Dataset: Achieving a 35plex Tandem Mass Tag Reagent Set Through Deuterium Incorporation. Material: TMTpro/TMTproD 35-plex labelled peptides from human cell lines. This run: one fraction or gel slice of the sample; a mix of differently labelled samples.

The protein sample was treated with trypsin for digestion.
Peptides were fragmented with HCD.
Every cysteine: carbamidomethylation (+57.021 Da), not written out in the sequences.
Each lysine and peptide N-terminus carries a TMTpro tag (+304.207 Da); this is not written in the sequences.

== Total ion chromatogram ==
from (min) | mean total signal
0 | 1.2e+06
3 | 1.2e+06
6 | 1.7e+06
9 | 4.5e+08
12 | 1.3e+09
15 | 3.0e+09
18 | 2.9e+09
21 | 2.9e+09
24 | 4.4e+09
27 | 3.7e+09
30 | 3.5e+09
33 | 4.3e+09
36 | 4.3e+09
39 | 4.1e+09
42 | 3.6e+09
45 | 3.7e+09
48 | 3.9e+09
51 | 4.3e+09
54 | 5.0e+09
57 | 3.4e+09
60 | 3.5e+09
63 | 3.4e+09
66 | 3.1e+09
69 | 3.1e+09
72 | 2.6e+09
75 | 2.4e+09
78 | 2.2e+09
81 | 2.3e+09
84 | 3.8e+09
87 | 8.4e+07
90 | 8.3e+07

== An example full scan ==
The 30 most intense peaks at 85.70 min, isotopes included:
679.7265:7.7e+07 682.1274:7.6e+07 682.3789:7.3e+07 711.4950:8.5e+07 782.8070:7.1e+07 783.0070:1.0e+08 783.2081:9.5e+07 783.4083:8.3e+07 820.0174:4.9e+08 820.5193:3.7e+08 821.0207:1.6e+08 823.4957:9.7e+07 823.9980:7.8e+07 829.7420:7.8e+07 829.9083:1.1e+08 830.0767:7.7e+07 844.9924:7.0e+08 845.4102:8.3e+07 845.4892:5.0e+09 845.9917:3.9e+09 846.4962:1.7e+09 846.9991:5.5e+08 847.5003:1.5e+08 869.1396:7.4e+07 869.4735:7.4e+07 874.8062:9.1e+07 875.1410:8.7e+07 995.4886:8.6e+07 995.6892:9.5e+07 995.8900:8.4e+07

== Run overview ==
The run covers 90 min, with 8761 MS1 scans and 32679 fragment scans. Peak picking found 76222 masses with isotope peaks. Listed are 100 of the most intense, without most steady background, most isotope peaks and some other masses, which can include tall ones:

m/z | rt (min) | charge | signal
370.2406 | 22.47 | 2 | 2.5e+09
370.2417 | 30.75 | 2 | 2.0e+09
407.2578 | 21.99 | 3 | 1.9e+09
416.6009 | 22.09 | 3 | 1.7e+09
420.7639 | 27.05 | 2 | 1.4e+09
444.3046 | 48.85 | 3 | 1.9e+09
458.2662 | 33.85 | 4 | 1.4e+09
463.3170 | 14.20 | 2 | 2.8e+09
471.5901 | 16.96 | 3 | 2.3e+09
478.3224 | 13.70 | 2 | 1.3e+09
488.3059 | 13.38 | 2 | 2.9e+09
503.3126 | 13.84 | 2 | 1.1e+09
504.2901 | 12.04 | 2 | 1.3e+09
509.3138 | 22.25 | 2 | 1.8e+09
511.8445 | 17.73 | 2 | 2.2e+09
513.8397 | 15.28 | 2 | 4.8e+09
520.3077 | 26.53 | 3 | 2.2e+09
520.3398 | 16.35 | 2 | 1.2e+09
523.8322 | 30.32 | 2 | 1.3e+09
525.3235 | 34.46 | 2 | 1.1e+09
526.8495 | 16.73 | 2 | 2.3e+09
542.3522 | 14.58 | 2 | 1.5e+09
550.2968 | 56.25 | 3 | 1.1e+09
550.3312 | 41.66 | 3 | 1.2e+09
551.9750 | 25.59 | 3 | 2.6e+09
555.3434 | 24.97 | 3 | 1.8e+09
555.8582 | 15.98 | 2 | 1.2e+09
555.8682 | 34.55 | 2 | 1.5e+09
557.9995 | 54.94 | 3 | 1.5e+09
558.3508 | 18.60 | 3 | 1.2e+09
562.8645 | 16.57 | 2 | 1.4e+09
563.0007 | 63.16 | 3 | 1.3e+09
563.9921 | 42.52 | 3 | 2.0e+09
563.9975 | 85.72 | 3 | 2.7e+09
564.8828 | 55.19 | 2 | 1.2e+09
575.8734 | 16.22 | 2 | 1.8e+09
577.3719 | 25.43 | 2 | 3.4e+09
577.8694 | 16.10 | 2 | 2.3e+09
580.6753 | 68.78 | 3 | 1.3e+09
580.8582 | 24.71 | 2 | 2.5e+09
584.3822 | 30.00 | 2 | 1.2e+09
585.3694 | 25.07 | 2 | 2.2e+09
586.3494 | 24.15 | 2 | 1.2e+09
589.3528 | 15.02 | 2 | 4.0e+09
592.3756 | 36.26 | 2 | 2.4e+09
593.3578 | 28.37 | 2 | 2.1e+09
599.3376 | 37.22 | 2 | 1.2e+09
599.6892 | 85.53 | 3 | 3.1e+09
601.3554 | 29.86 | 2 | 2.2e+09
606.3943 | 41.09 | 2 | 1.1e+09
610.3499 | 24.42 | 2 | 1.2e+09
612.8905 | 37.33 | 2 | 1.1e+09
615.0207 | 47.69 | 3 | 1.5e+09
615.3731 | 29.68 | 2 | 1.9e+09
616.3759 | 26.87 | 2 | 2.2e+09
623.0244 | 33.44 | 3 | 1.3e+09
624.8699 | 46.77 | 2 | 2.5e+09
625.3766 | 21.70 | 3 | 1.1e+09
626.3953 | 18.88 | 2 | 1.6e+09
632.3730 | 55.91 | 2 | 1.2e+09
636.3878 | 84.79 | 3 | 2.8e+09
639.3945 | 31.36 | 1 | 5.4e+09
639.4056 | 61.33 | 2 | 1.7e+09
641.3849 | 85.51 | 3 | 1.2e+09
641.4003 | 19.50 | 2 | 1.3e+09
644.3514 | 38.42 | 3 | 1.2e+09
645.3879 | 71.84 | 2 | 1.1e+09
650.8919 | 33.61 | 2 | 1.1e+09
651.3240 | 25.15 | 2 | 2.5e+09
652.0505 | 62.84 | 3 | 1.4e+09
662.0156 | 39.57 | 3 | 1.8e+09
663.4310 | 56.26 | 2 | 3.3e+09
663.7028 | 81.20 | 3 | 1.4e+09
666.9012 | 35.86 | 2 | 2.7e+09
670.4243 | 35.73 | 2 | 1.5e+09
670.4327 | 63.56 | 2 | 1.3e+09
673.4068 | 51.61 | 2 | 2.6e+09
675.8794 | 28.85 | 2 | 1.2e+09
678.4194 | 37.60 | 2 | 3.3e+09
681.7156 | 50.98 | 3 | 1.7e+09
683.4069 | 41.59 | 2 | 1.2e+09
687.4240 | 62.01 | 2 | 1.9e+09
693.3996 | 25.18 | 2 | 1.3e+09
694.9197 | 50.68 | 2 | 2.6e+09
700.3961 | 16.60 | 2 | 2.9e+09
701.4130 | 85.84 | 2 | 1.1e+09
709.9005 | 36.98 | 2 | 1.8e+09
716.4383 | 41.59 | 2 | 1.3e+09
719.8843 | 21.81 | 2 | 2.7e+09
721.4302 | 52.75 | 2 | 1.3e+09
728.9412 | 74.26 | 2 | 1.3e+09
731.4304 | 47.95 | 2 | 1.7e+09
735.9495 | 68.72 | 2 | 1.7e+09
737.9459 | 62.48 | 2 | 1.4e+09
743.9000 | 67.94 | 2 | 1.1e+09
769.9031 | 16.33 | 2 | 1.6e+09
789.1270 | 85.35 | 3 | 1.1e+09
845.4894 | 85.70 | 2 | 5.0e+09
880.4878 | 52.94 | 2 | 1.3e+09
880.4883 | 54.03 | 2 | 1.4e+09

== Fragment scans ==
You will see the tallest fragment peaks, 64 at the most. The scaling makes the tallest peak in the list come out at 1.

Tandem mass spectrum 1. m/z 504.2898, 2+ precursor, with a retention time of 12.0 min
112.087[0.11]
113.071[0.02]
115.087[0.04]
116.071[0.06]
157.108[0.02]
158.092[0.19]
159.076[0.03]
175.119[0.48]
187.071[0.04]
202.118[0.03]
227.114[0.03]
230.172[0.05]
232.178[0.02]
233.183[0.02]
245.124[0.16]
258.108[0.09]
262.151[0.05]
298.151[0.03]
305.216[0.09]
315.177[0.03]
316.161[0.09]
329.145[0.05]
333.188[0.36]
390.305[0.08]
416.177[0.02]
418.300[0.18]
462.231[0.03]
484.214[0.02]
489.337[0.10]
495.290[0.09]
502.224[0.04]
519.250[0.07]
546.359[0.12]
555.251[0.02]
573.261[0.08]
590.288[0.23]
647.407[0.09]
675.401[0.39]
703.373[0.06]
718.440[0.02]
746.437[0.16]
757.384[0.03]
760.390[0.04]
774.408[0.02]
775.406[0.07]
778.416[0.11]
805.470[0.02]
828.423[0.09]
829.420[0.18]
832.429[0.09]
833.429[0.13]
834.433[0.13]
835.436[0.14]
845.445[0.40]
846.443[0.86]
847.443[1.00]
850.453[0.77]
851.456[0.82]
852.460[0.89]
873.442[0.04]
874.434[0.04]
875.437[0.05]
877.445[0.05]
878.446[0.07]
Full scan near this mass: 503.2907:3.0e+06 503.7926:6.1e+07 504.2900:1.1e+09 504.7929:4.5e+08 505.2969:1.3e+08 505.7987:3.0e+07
Ions assigned: y1 175.119 | b4 675.401 | y3 333.188 | y6 590.288 | y1-17 158.092 | b1 418.300 | y2-17 245.124 | b5 746.437 | b3 546.359 | imm R-17 112.087 | b2 489.337 | y3-17 316.161 | precursor-18^2 495.290 | intact tag 305.216 | int. AGE 258.108 | a4 647.407 | a1 390.305 | y6-17 573.261 | y5 519.250 | int. AGEA 329.145 | y2 262.151 | y5-17 502.224 | y3-18 315.177 | y4 462.231 | a5 718.440 | y1-18 157.108
Best candidate: IAGEASR
Reliability: 90%

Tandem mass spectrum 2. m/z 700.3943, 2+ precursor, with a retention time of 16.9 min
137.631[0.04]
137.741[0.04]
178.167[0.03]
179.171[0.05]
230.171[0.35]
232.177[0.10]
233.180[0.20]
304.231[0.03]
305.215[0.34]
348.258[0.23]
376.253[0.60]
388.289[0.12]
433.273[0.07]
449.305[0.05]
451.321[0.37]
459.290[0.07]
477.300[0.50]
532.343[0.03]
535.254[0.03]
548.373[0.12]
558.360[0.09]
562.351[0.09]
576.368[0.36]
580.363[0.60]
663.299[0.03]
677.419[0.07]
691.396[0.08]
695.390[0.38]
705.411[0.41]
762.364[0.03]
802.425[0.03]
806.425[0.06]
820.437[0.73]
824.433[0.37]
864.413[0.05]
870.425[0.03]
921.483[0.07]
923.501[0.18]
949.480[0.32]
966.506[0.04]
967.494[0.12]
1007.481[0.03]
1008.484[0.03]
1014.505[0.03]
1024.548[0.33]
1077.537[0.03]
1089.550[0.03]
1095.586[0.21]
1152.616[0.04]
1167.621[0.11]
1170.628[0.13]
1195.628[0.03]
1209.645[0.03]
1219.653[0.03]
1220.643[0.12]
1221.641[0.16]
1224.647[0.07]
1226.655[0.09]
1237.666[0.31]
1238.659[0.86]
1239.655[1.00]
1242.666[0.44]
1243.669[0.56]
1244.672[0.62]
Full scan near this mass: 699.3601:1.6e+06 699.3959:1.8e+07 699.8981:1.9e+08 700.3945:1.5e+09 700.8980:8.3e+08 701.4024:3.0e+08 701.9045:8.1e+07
Ions assigned: b5 820.437 | b1 376.253 | y2 580.363 | b2 477.300 | b4 705.411 | y3 695.390 | y1 451.321 | y4 824.433 | b3 576.368 | intact tag 305.215 | y6 1024.548 | b6 949.480 | a1 348.258 | y5 923.501 | a3 548.373 | b3-18 558.360 | y2-18 562.351 | precursor-18^2 691.396 | a6 921.483 | b2-18 459.290 | a4 677.419 | y4-18 806.425 | a2 449.305 | b5-18 802.425
Best candidate: ATVEDEK
Reliability: 90%

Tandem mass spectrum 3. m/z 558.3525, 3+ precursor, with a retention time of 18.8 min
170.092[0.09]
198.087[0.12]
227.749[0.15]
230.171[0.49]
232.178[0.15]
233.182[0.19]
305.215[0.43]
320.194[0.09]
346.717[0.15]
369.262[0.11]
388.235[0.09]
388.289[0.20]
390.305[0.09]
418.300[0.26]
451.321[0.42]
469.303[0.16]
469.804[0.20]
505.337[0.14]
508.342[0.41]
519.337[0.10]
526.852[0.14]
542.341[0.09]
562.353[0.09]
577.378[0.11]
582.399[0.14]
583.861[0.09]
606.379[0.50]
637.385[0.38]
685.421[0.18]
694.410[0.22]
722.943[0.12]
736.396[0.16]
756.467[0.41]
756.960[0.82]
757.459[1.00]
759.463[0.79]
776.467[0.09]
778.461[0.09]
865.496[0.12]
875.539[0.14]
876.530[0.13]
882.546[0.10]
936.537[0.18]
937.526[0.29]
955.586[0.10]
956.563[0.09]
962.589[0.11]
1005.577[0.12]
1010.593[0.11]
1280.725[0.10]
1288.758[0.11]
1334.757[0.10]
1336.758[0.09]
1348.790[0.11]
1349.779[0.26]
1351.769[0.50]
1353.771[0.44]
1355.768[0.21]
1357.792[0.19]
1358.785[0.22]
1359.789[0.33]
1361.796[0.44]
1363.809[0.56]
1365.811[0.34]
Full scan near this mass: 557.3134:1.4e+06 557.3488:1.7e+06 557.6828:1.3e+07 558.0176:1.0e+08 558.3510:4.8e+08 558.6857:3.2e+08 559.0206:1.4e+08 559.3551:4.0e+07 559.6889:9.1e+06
Ions assigned: intact tag 305.215 | y1 451.321 | y2 508.342 | y3 637.385 | y6 936.537 | b3^2 469.303 | y5 865.496 | b1^2 369.262
Best candidate: KAEVEGK
Reliability: 90%

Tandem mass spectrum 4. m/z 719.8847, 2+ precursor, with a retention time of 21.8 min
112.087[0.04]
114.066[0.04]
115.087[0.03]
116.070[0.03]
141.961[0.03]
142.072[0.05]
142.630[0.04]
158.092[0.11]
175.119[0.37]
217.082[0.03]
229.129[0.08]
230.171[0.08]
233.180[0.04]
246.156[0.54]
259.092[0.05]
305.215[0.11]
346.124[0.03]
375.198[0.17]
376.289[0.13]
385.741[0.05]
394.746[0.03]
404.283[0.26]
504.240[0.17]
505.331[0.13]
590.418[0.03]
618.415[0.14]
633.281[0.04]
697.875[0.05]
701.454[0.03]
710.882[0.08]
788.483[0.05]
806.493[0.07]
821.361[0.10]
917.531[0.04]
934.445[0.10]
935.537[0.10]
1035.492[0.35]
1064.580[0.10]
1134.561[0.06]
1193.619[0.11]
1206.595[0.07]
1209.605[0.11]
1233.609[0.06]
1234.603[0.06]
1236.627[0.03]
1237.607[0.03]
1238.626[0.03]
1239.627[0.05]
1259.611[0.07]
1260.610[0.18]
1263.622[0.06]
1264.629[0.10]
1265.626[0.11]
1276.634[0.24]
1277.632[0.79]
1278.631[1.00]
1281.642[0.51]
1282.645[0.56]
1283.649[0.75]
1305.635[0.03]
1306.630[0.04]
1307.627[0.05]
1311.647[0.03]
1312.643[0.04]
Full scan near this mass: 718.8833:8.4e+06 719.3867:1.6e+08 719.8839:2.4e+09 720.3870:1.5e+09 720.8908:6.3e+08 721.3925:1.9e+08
Ions assigned: y2 246.156 | y1 175.119 | y9 1035.492 | b1 404.283 | y4 504.240 | y3 375.198 | b3 618.415 | b2 505.331 | a1 376.289 | b8 1193.619 | y1-17 158.092 | intact tag 305.215 | y7 821.361 | y8 934.445 | b7 1064.580 | b6 935.537 | y2-17 229.129 | precursor-18^2 710.882 | b5 806.493 | b5-18 788.483 | imm R-17 112.087 | y5 633.281 | b6-18 917.531 | int. SEE 346.124 | b4-18 701.454 | a3 590.418
Best candidate: VTLTSEEEAR
Reliability: 90%

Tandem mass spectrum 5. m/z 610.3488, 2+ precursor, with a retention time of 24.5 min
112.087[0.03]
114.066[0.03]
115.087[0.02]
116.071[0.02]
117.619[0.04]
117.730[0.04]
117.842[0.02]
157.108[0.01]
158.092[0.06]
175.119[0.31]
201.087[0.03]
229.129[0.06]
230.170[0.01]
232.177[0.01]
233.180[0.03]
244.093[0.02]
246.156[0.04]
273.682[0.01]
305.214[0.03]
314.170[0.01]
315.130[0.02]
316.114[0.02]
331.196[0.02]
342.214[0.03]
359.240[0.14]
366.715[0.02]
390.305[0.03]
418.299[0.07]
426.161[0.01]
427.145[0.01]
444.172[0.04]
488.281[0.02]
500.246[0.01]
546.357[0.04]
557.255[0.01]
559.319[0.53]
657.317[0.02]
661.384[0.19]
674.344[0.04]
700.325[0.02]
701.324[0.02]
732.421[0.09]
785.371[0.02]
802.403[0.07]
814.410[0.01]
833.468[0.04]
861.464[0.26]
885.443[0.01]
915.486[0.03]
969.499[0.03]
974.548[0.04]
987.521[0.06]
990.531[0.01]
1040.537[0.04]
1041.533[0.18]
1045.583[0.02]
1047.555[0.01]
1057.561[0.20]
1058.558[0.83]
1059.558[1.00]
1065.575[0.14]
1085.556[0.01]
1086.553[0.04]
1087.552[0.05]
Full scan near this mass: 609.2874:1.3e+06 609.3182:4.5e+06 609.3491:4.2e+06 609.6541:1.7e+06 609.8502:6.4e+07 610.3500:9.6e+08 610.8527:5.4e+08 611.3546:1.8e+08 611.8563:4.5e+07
Ions assigned: y5 559.319 | y1 175.119 | b5 861.464 | b3 661.384 | y3 359.240 | b4 732.421 | b1 418.299 | y7 802.403 | y2-17 229.129 | y1-17 158.092 | y6 674.344 | y2 246.156 | b6 974.548 | a5 833.468 | b2 546.357 | int. QDAE 444.172 | y3-17 342.214 | intact tag 305.214 | a1 390.305 | imm R-17 112.087 | y4 488.281 | b7 1045.583 | int. DAE 316.114 | y6-17 657.317 | int. QDA 315.130 | y7-17 785.371 | int. AEI 314.170 | y1-18 157.108
Best candidate: LQDAEIAR
Reliability: 90%

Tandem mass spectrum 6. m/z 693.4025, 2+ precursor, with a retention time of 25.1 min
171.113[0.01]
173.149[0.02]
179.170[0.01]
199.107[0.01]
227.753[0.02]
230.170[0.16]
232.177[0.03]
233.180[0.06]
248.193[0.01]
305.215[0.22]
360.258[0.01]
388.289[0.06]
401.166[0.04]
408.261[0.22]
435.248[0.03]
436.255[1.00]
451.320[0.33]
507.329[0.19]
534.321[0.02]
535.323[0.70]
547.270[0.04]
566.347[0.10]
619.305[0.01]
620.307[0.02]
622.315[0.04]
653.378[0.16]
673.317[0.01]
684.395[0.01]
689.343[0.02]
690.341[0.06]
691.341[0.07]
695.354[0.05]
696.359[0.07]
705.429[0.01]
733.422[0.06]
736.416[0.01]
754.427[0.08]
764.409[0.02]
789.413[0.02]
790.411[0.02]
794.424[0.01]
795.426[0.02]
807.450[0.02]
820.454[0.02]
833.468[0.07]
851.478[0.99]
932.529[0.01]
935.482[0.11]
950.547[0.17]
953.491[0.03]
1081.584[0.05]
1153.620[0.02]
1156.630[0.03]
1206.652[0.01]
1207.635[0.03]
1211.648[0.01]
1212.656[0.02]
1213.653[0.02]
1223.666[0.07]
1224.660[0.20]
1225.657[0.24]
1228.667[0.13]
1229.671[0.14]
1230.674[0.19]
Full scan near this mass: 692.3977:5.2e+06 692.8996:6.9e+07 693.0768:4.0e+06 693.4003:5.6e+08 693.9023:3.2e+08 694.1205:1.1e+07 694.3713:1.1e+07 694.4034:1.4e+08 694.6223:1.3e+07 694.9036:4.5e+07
Ions assigned: b1 436.255 | y5 851.478 | b2 535.323 | y1 451.320 | a1 408.261 | intact tag 305.215 | a2 507.329 | y6 950.547 | y3 653.378 | b6 935.482 | y2 566.347 | y4 754.427 | y5-18 833.468 | b4 733.422 | int. PTSD 401.166 | b5 820.454 | y6-18 932.529 | int. PT 199.107 | precursor-18^2 684.395 | a4 705.429 | int. PT-28 171.113 | y4-18 736.416
Best candidate: MVPTSDK
Reliability: 99%

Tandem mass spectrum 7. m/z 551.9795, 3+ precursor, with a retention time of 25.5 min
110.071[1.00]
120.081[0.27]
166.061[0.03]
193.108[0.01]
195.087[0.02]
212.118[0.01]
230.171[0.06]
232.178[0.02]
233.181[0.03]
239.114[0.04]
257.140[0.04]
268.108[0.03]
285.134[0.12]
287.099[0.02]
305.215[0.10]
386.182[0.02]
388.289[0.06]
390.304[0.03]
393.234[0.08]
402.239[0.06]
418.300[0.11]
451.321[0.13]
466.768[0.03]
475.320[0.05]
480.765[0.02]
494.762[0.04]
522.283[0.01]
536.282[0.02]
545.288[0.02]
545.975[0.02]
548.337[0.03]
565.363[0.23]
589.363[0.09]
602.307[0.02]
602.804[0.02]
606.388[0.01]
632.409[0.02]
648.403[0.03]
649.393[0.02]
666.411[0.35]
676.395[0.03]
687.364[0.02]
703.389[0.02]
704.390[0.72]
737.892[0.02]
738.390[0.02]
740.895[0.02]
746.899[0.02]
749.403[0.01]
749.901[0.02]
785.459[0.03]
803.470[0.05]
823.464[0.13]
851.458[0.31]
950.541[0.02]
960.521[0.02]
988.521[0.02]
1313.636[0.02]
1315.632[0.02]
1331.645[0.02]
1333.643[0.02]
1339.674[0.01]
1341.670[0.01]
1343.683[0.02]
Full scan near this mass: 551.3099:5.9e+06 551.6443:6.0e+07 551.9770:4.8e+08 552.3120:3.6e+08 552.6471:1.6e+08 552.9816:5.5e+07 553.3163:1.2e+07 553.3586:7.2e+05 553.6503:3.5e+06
Ions assigned: imm H 110.071 | b4 704.390 | y3 666.411 | b5 851.458 | imm F 120.081 | y2 565.363 | y1 451.321 | a5 823.464 | int. FH 285.134 | b1 418.300 | intact tag 305.215 | b3 589.363 | y4-18^2 393.234 | y4^2 402.239 | y4 803.470 | b2 475.320 | int. HT 239.114 | b6^2 494.762 | int. FH-28 257.140 | y3-18 648.403 | a1 390.304 | y2-17 548.337 | y5-18^2 466.768 | y4-18 785.459 | a4 676.395 | b6 988.521 | precursor-18^3 545.975 | b7^2 545.288 | a6 960.521 | b8^2+i 602.804 | b8^2 602.307 | int. GND 287.099 | int. FHT 386.182 | b7-18^2 536.282 | y5 950.541 | b4-17 687.364
Best candidate: LGNDFHTNK
Reliability: 99%

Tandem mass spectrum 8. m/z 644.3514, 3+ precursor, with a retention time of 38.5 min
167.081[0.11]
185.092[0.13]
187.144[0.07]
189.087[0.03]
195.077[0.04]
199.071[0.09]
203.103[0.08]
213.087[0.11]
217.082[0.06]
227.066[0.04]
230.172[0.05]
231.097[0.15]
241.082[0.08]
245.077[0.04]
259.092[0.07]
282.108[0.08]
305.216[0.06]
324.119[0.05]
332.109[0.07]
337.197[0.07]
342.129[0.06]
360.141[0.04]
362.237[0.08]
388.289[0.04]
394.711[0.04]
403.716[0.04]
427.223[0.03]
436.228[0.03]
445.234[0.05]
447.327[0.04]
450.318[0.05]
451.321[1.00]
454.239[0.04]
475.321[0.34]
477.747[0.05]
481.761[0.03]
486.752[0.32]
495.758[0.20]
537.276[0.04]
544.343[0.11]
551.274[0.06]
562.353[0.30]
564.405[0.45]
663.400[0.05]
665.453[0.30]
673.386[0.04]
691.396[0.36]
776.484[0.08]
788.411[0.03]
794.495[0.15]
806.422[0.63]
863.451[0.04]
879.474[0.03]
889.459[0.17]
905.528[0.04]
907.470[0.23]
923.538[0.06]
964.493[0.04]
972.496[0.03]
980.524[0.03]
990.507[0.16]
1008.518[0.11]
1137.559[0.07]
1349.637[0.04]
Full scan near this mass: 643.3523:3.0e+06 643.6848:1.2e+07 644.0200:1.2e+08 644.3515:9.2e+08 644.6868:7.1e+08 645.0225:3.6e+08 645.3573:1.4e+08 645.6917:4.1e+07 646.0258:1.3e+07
Ions assigned: y1 451.321 | b5 806.422 | y2 564.405 | b4 691.396 | b2 475.321 | y3 665.453 | b3 562.353 | b6 907.470 | b6-18 889.459 | b7-18 990.507 | y4 794.495 | int. TE 231.097 | int. TT-18 185.092 | b7 1008.518 | b3-18 544.343 | int. TE-18 213.087 | int. SE-18 199.071 | b1 362.237 | int. TT 203.103 | y4-18 776.484 | int. EE-18 241.082 | int. EE 259.092 | b8 1137.559 | int. SED 332.109 | y5 923.538 | intact tag 305.216 | int. TEE-18 342.129 | int. SE 217.082 | a4 663.400 | b4-18 673.386 | a2 447.327 | int. ED 245.077 | int. TEE 360.141 | int. ED-18 227.066 | y5-18 905.528 | b10-18 1349.637 | a6 879.474 | a7 980.524 | b5-18 788.411 | int. SE-28 189.087
Best candidate: GLSEDTTEETLK
Reliability: 99%

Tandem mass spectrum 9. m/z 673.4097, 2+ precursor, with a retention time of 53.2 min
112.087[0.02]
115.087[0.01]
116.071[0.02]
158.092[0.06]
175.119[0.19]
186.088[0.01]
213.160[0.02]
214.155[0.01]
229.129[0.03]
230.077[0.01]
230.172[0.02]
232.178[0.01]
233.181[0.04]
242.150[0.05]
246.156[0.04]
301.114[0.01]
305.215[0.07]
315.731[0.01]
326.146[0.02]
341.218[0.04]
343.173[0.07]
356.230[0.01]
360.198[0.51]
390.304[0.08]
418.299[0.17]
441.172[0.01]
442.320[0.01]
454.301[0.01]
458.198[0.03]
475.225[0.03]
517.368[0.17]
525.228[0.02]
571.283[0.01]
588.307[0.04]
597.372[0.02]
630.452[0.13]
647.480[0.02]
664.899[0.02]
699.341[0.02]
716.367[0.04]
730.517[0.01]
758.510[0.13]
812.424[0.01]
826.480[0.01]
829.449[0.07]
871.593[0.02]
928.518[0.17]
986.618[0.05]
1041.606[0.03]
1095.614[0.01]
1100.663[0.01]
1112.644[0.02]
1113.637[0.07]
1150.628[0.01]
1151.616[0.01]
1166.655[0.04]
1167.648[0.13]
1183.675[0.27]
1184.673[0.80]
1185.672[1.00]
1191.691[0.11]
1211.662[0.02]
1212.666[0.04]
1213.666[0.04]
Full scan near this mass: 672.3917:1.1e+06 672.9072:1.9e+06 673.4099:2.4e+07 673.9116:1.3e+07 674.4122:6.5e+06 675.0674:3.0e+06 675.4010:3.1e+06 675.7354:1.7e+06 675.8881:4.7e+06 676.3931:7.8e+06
Ions assigned: y3 360.198 | y1 175.119 | b2 517.368 | b1 418.299 | y8 928.518 | b4 758.510 | b3 630.452 | a1 390.304 | intact tag 305.215 | y7 829.449 | y3-17 343.173 | y1-17 158.092 | b6 986.618 | int. LQ 242.150 | y6 716.367 | int. VLQ 341.218 | y2 246.156 | y5 588.307 | y4-17 458.198 | y4 475.225 | y2-17 229.129 | imm R-17 112.087 | b5 871.593 | y6-17 699.341 | int. VL 213.160 | precursor-17^2 664.899 | y5-17 571.283 | b7 1100.663 | int. NA 186.088 | int. LQ-28 214.155 | int. DN 230.077 | a4 730.517 | int. VLQI 454.301 | y7-17 812.424 | int. DNA 301.114
Best candidate: IVLQIDNAR
Reliability: 99%

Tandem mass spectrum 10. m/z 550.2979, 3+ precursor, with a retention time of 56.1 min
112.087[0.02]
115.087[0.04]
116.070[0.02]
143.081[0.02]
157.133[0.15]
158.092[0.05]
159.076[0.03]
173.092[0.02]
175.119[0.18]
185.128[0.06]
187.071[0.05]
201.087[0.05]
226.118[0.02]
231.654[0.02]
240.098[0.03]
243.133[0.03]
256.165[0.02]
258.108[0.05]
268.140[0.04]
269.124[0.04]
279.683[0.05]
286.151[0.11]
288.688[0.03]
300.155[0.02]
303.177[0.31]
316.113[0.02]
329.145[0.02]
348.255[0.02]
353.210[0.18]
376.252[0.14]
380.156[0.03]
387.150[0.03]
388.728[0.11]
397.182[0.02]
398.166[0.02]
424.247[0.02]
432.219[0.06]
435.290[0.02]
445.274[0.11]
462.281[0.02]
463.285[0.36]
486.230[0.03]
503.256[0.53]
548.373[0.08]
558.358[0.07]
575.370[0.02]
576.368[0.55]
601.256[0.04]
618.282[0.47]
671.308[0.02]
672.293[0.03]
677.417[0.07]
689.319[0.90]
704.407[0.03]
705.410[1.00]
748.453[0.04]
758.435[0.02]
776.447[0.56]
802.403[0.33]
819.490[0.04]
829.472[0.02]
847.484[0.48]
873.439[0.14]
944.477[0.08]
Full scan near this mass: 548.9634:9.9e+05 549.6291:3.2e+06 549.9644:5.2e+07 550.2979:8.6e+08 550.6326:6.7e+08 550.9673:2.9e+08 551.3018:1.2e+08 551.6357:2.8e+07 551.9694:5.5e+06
Ions assigned: b4 705.410 | y6 689.319 | b5 776.447 | b3 576.368 | y4 503.256 | b6 847.484 | y5 618.282 | b2 463.285 | y7 802.403 | y2 303.177 | y1 175.119 | int. AI-28 157.133 | y8 873.439 | b1 376.252 | y2-17 286.151 | b2-18 445.274 | a3 548.373 | y9 944.477 | a4 677.417 | b3-18 558.358 | int. AI 185.128 | y3 432.219 | int. EA 201.087 | int. EQ 258.108 | int. AD 187.071 | y1-17 158.092 | a6 819.490 | a5 748.453 | y5-17 601.256 | int. AA-28 115.087 | y6-17 672.293 | int. ADAE 387.150 | int. AD-28 159.076 | int. LE 243.133 | int. EQ-18 240.098 | y4-17 486.230 | int. EA-28 173.092 | int. DAE 316.113 | int. IAD 300.155 | a1 348.255 | b6-18 829.472 | imm R-17 112.087 | int. AEQ 329.145 | int. AAI 256.165 | a2 435.290 | int. AA 143.081 | b5-18 758.435 | y6-18 671.308
Best candidate: ASLEAAIADAEQR
Reliability: 99%

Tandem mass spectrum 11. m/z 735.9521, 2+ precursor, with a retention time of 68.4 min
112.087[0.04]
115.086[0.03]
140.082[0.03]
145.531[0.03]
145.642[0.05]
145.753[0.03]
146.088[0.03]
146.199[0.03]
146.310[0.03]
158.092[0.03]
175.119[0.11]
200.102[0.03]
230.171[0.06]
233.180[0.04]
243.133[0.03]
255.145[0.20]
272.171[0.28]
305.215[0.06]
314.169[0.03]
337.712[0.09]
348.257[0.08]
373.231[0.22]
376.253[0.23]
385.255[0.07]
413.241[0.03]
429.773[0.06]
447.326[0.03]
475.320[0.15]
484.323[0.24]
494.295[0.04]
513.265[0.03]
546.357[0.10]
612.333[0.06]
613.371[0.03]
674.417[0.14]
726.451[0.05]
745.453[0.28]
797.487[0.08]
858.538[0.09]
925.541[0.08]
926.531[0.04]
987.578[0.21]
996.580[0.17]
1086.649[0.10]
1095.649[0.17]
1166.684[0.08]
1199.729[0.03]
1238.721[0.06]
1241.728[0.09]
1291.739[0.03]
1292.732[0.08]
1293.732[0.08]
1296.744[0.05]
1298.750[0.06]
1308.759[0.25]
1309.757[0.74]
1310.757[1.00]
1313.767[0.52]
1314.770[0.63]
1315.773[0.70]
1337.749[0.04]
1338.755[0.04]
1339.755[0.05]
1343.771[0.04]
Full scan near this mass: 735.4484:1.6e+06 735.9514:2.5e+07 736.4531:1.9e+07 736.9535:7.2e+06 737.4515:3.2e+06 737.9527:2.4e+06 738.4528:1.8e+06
Ions assigned: y2 272.171 | b5 745.453 | y4 484.323 | b1 376.253 | b7 987.578 | y2-17 255.145 | y9 996.580 | y10 1095.649 | b2 475.320 | b4 674.417 | y1 175.119 | b3 546.357 | b8 1086.649 | b6 858.538 | a1 348.257 | y7 797.487 | y8 925.541 | y3 385.255 | intact tag 305.215 | y6 726.451 | imm R-17 112.087 | y1-17 158.092 | y5 613.371 | int. ALE 314.169 | a2 447.326 | int. ALEV 413.241 | b9 1199.729
Best candidate: AVAQALEVIPR
Reliability: 99%

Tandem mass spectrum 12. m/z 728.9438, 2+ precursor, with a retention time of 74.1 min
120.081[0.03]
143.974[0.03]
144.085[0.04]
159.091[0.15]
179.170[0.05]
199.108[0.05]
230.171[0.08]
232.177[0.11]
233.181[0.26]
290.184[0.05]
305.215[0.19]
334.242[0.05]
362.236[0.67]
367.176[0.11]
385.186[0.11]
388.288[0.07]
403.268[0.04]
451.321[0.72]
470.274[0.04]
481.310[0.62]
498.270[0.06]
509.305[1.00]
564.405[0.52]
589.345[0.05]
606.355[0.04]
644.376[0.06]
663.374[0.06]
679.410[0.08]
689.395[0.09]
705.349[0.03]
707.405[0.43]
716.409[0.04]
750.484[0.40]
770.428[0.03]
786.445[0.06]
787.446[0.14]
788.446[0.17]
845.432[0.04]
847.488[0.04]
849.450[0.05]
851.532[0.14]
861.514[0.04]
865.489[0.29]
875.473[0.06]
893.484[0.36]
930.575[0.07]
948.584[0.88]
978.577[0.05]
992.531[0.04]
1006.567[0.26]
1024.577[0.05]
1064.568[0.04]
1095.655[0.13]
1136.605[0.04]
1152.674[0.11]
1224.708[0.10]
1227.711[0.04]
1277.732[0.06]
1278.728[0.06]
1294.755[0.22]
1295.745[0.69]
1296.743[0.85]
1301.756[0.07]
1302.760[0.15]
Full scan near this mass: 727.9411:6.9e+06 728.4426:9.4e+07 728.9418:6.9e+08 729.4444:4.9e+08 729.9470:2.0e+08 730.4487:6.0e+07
Ions assigned: b2 509.305 | y5 948.584 | y1 451.321 | b1 362.236 | a2 481.310 | y2 564.405 | b4 707.405 | y3 750.484 | b5 893.484 | a5 865.489 | b6 1006.567 | intact tag 305.215 | imm W 159.091 | y4 851.532 | y6 1095.655 | int. PTW 385.186 | int. PTW-18 367.176 | b4-18 689.395 | a4 679.410 | y5-18 930.575 | b5-18 875.473 | int. PTWL 498.270 | a1 334.242 | int. PT 199.108 | a6 978.577 | b3 606.355 | imm F 120.081
Best candidate: GFPTWLK
Reliability: 99%

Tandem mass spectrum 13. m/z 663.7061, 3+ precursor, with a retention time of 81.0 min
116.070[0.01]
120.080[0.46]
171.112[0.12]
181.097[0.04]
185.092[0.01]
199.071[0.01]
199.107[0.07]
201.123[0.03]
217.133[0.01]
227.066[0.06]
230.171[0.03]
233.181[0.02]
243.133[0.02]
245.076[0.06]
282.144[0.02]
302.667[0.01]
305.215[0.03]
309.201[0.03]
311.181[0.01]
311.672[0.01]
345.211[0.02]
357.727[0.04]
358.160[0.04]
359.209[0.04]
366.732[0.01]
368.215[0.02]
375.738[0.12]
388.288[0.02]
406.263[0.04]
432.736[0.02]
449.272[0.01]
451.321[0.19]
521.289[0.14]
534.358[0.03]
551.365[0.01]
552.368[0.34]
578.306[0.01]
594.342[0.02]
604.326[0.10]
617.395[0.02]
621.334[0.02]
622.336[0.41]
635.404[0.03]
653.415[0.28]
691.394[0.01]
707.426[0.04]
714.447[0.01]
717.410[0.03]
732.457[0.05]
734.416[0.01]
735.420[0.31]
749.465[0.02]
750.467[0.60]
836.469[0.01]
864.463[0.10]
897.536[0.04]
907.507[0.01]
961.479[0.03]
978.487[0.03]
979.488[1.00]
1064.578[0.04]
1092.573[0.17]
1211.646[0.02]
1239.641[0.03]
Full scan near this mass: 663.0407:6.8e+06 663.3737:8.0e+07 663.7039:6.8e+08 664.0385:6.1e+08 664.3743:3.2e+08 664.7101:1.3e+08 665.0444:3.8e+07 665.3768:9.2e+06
Ions assigned: b6 979.488 | y4 750.467 | imm F 120.080 | b3 622.336 | y2 552.368 | b4 735.420 | y3 653.415 | y1 451.321 | b7 1092.573 | b2 521.289 | y4^2 375.738 | int. PT-28 171.112 | b3-18 604.326 | b5 864.463 | int. PT 199.107 | int. ED 245.076 | int. ED-18 227.066 | y4-18 732.457 | a4 707.426 | b1 406.263 | int. LED 358.160 | int. PT-18 181.097 | y5 897.536 | a7 1064.578 | intact tag 305.215 | y3-18 635.404 | b6-18 961.479 | b4-18 717.410 | b8 1239.641 | y2-18 534.358 | a8 1211.646 | int. LE 243.133 | a3 594.342 | y5^2 449.272 | a5 836.469 | y4-18^2 366.732
Best candidate: TDTLEDLFPTTK
Reliability: 99%

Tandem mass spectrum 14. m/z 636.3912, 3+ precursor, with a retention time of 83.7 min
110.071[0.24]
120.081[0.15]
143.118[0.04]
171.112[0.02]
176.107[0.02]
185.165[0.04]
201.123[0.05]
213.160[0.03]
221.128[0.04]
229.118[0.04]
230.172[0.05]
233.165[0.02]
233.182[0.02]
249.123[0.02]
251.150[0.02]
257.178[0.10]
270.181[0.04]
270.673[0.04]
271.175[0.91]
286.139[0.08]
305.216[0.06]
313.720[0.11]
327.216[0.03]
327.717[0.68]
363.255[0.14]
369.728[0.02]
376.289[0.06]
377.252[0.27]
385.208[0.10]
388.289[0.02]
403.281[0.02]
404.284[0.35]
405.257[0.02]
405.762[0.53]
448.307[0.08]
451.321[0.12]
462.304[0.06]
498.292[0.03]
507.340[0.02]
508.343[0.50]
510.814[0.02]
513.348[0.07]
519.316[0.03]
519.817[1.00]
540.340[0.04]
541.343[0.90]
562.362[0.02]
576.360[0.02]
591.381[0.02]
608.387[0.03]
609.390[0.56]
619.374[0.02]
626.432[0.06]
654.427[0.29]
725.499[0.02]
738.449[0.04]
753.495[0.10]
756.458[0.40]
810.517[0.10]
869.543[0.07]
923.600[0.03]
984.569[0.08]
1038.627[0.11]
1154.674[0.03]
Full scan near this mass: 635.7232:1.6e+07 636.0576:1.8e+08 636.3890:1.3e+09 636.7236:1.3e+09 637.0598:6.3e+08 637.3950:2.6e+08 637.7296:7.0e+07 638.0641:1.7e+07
Ions assigned: b7^2 519.817 | b2^2 271.175 | b2 541.343 | b3^2 327.717 | y3 609.390 | b5^2 405.762 | y2 508.343 | y4 756.458 | b1 404.284 | b3 654.427 | b4^2 377.252 | imm H 110.071 | imm F 120.081 | y1 451.321 | b7 1038.627 | int. VGID 385.208 | b4 753.495 | b5 810.517 | y6 984.569 | int. GID 286.139 | y5 869.543 | a2 513.348 | a3 626.432 | b6^2 462.304 | intact tag 305.216 | a1 376.289 | int. ID-28 201.123 | int. GI-28 143.118 | int. ID 229.118 | y4-18 738.449 | int. FT-28 221.128 | int. LV-28 185.165 | int. LVG 270.181 | y8 1154.674 | b6 923.600 | int. LV 213.160 | y3-18 591.381 | int. GI 171.112 | int. FT 249.123 | int. HL 251.150 | b8^2 576.360 | b7-18^2 510.814 | a4 725.499 | y4-18^2 369.728
Best candidate: VHLVGIDIFTGK
Reliability: 99%

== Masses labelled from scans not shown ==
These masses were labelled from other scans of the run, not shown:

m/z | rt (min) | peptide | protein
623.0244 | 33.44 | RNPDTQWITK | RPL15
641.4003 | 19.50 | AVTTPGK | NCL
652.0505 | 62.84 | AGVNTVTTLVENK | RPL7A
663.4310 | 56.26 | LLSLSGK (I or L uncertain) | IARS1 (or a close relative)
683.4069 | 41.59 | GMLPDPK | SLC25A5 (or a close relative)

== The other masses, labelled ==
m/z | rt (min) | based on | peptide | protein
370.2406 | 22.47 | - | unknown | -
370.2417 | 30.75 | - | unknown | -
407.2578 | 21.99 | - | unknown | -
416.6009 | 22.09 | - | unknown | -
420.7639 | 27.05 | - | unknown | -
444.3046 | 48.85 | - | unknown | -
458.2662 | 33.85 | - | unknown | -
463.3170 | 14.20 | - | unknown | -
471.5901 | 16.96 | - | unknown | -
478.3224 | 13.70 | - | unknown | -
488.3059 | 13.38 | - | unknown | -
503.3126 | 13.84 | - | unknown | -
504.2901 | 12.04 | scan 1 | IAGEASR | H2BC5 (or a close relative)
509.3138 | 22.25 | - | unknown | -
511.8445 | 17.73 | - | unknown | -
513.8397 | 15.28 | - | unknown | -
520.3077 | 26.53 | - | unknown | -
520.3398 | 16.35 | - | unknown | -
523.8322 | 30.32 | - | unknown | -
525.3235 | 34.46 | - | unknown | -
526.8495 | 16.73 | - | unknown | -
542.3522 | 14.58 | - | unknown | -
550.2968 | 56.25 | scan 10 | ASLEAAIADAEQR | KRT8 (or a close relative)
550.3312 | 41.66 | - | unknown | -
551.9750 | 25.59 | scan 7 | LGNDFHTNK | RPS17
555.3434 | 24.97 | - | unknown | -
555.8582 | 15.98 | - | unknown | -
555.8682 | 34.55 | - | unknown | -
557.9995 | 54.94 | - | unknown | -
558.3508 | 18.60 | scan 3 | KAEVEGK | HNRNPU
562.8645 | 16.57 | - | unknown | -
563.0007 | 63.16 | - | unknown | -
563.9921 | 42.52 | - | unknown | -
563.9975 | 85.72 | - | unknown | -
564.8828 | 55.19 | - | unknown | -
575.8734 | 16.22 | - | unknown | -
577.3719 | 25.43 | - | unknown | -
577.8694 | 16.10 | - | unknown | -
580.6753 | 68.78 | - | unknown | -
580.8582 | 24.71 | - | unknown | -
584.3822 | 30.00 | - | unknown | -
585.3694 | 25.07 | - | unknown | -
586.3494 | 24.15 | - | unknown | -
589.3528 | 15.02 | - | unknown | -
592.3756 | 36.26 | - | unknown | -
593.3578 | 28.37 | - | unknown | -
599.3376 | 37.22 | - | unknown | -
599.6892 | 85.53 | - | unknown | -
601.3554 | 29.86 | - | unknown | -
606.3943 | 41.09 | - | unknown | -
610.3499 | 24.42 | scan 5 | LQDAEIAR | S100A6
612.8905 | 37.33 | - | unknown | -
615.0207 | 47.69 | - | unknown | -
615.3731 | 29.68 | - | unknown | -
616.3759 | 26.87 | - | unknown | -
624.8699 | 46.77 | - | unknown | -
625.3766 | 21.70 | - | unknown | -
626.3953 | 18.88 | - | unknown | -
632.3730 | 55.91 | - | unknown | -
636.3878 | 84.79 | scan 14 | VHLVGIDIFTGK | EIF5A (or a close relative)
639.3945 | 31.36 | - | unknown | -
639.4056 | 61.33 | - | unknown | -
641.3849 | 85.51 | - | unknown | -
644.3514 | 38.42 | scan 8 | GLSEDTTEETLK | NCL
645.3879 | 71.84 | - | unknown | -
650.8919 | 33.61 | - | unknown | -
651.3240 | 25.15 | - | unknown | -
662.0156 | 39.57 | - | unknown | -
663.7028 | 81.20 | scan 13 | TDTLEDLFPTTK | XRCC5
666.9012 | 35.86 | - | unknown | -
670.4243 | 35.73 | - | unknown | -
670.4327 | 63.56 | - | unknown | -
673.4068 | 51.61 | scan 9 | IVLQIDNAR | KRT18 (or a close relative)
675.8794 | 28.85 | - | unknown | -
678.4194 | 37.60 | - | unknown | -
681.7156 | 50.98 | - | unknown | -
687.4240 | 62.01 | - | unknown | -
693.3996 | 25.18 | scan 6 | MVPTSDK | EEF2
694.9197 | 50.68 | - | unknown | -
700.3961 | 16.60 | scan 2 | ATVEDEK | HSPA8
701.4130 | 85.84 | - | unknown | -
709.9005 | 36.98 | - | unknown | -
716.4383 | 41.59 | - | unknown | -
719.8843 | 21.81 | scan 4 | VTLTSEEEAR | LDHA
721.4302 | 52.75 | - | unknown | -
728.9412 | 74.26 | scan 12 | GFPTWLK | EZR
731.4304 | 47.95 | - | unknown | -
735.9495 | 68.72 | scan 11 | AVAQALEVIPR | CCT3
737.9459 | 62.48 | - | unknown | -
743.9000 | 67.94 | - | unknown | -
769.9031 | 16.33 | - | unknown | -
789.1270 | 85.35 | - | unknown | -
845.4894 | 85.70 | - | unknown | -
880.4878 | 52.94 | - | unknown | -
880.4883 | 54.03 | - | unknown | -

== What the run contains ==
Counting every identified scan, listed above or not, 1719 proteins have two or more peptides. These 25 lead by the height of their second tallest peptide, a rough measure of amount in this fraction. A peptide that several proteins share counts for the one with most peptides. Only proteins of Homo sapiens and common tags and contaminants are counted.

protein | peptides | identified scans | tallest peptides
Elongation factor 2 (EEF2, P13639) | 20 | 44 | 1.4e+09 1.3e+09 1.0e+09
Nucleolin (NCL, P19338) | 9 | 14 | 1.3e+09 1.2e+09 6.4e+08
Annexin A2 (ANXA2, P07355) | 5 | 8 | 2.5e+09 1.1e+09 2.5e+07
Stress-70 protein, mitochondrial (HSPA9, P38646) | 10 | 13 | 9.7e+08 8.9e+08 4.5e+08
Keratin, type I cytoskeletal 18 (KRT18, P05783) | 9 | 19 | 2.6e+09 8.6e+08 3.2e+08
Ezrin (EZR, P15311) | 12 | 13 | 1.3e+09 8.6e+08 1.9e+08
Heterogeneous nuclear ribonucleoprotein U (HNRNPU, Q00839) | 12 | 16 | 1.2e+09 8.5e+08 7.2e+08
Histone H2B type 1-D (H2BC5, P58876) (or a close relative) | 8 | 16 | 1.3e+09 6.6e+08 6.3e+08
Pyruvate kinase PKM (PKM, P14618) | 13 | 30 | 1.0e+09 6.3e+08 2.9e+08
T-complex protein 1 subunit zeta (CCT6A, P40227) | 5 | 8 | 6.0e+08 5.7e+08 1.7e+07
Heat shock 70 kDa protein 1A (HSPA1A, P0DMV8) | 11 | 19 | 5.7e+08 5.0e+08 4.6e+07
Ubiquitin carboxyl-terminal hydrolase isozyme L1 (UCHL1, P09936) | 5 | 10 | 6.7e+08 5.0e+08 1.7e+08
T-complex protein 1 subunit theta (CCT8, P50990) | 12 | 14 | 1.1e+09 4.9e+08 4.3e+08
ATP synthase F(1) complex subunit alpha, mitochondrial (ATP5F1A, P25705) | 11 | 25 | 1.0e+09 4.8e+08 3.9e+08
Large ribosomal subunit protein eL6 (RPL6, Q02878) | 7 | 9 | 8.7e+08 4.6e+08 2.9e+08
T-complex protein 1 subunit alpha (TCP1, P17987) | 9 | 16 | 4.8e+08 4.5e+08 3.2e+08
ATP-dependent 6-phosphofructokinase, liver type (PFKL, P17858) | 5 | 5 | 4.8e+08 4.5e+08 3.6e+08
Prelamin-A/C (LMNA, P02545) | 7 | 11 | 7.8e+08 4.3e+08 1.1e+08
Alpha-1-antiproteinase (SERPINA1, P34955, Bos taurus), a common contaminant | 6 | 25 | 8.7e+08 3.7e+08 6.3e+07
Filamin-A (FLNA, P21333) | 17 | 20 | 4.4e+08 3.6e+08 2.5e+08
Large ribosomal subunit protein uL30 (RPL7, P18124) | 5 | 9 | 3.8e+08 3.6e+08 4.5e+07
Heterogeneous nuclear ribonucleoprotein A1 (HNRNPA1, P09651) (or a close relative) | 8 | 12 | 4.0e+08 3.3e+08 1.4e+07
Eukaryotic translation initiation factor 3 subunit A (EIF3A, Q14152) | 4 | 9 | 4.0e+08 3.3e+08 1.0e+07
Malate dehydrogenase, cytoplasmic (MDH1, P40925) | 6 | 7 | 4.9e+08 3.2e+08 2.3e+07
Citrate synthase, mitochondrial (CS, O75390) | 5 | 7 | 5.0e+08 3.2e+08 1.7e+07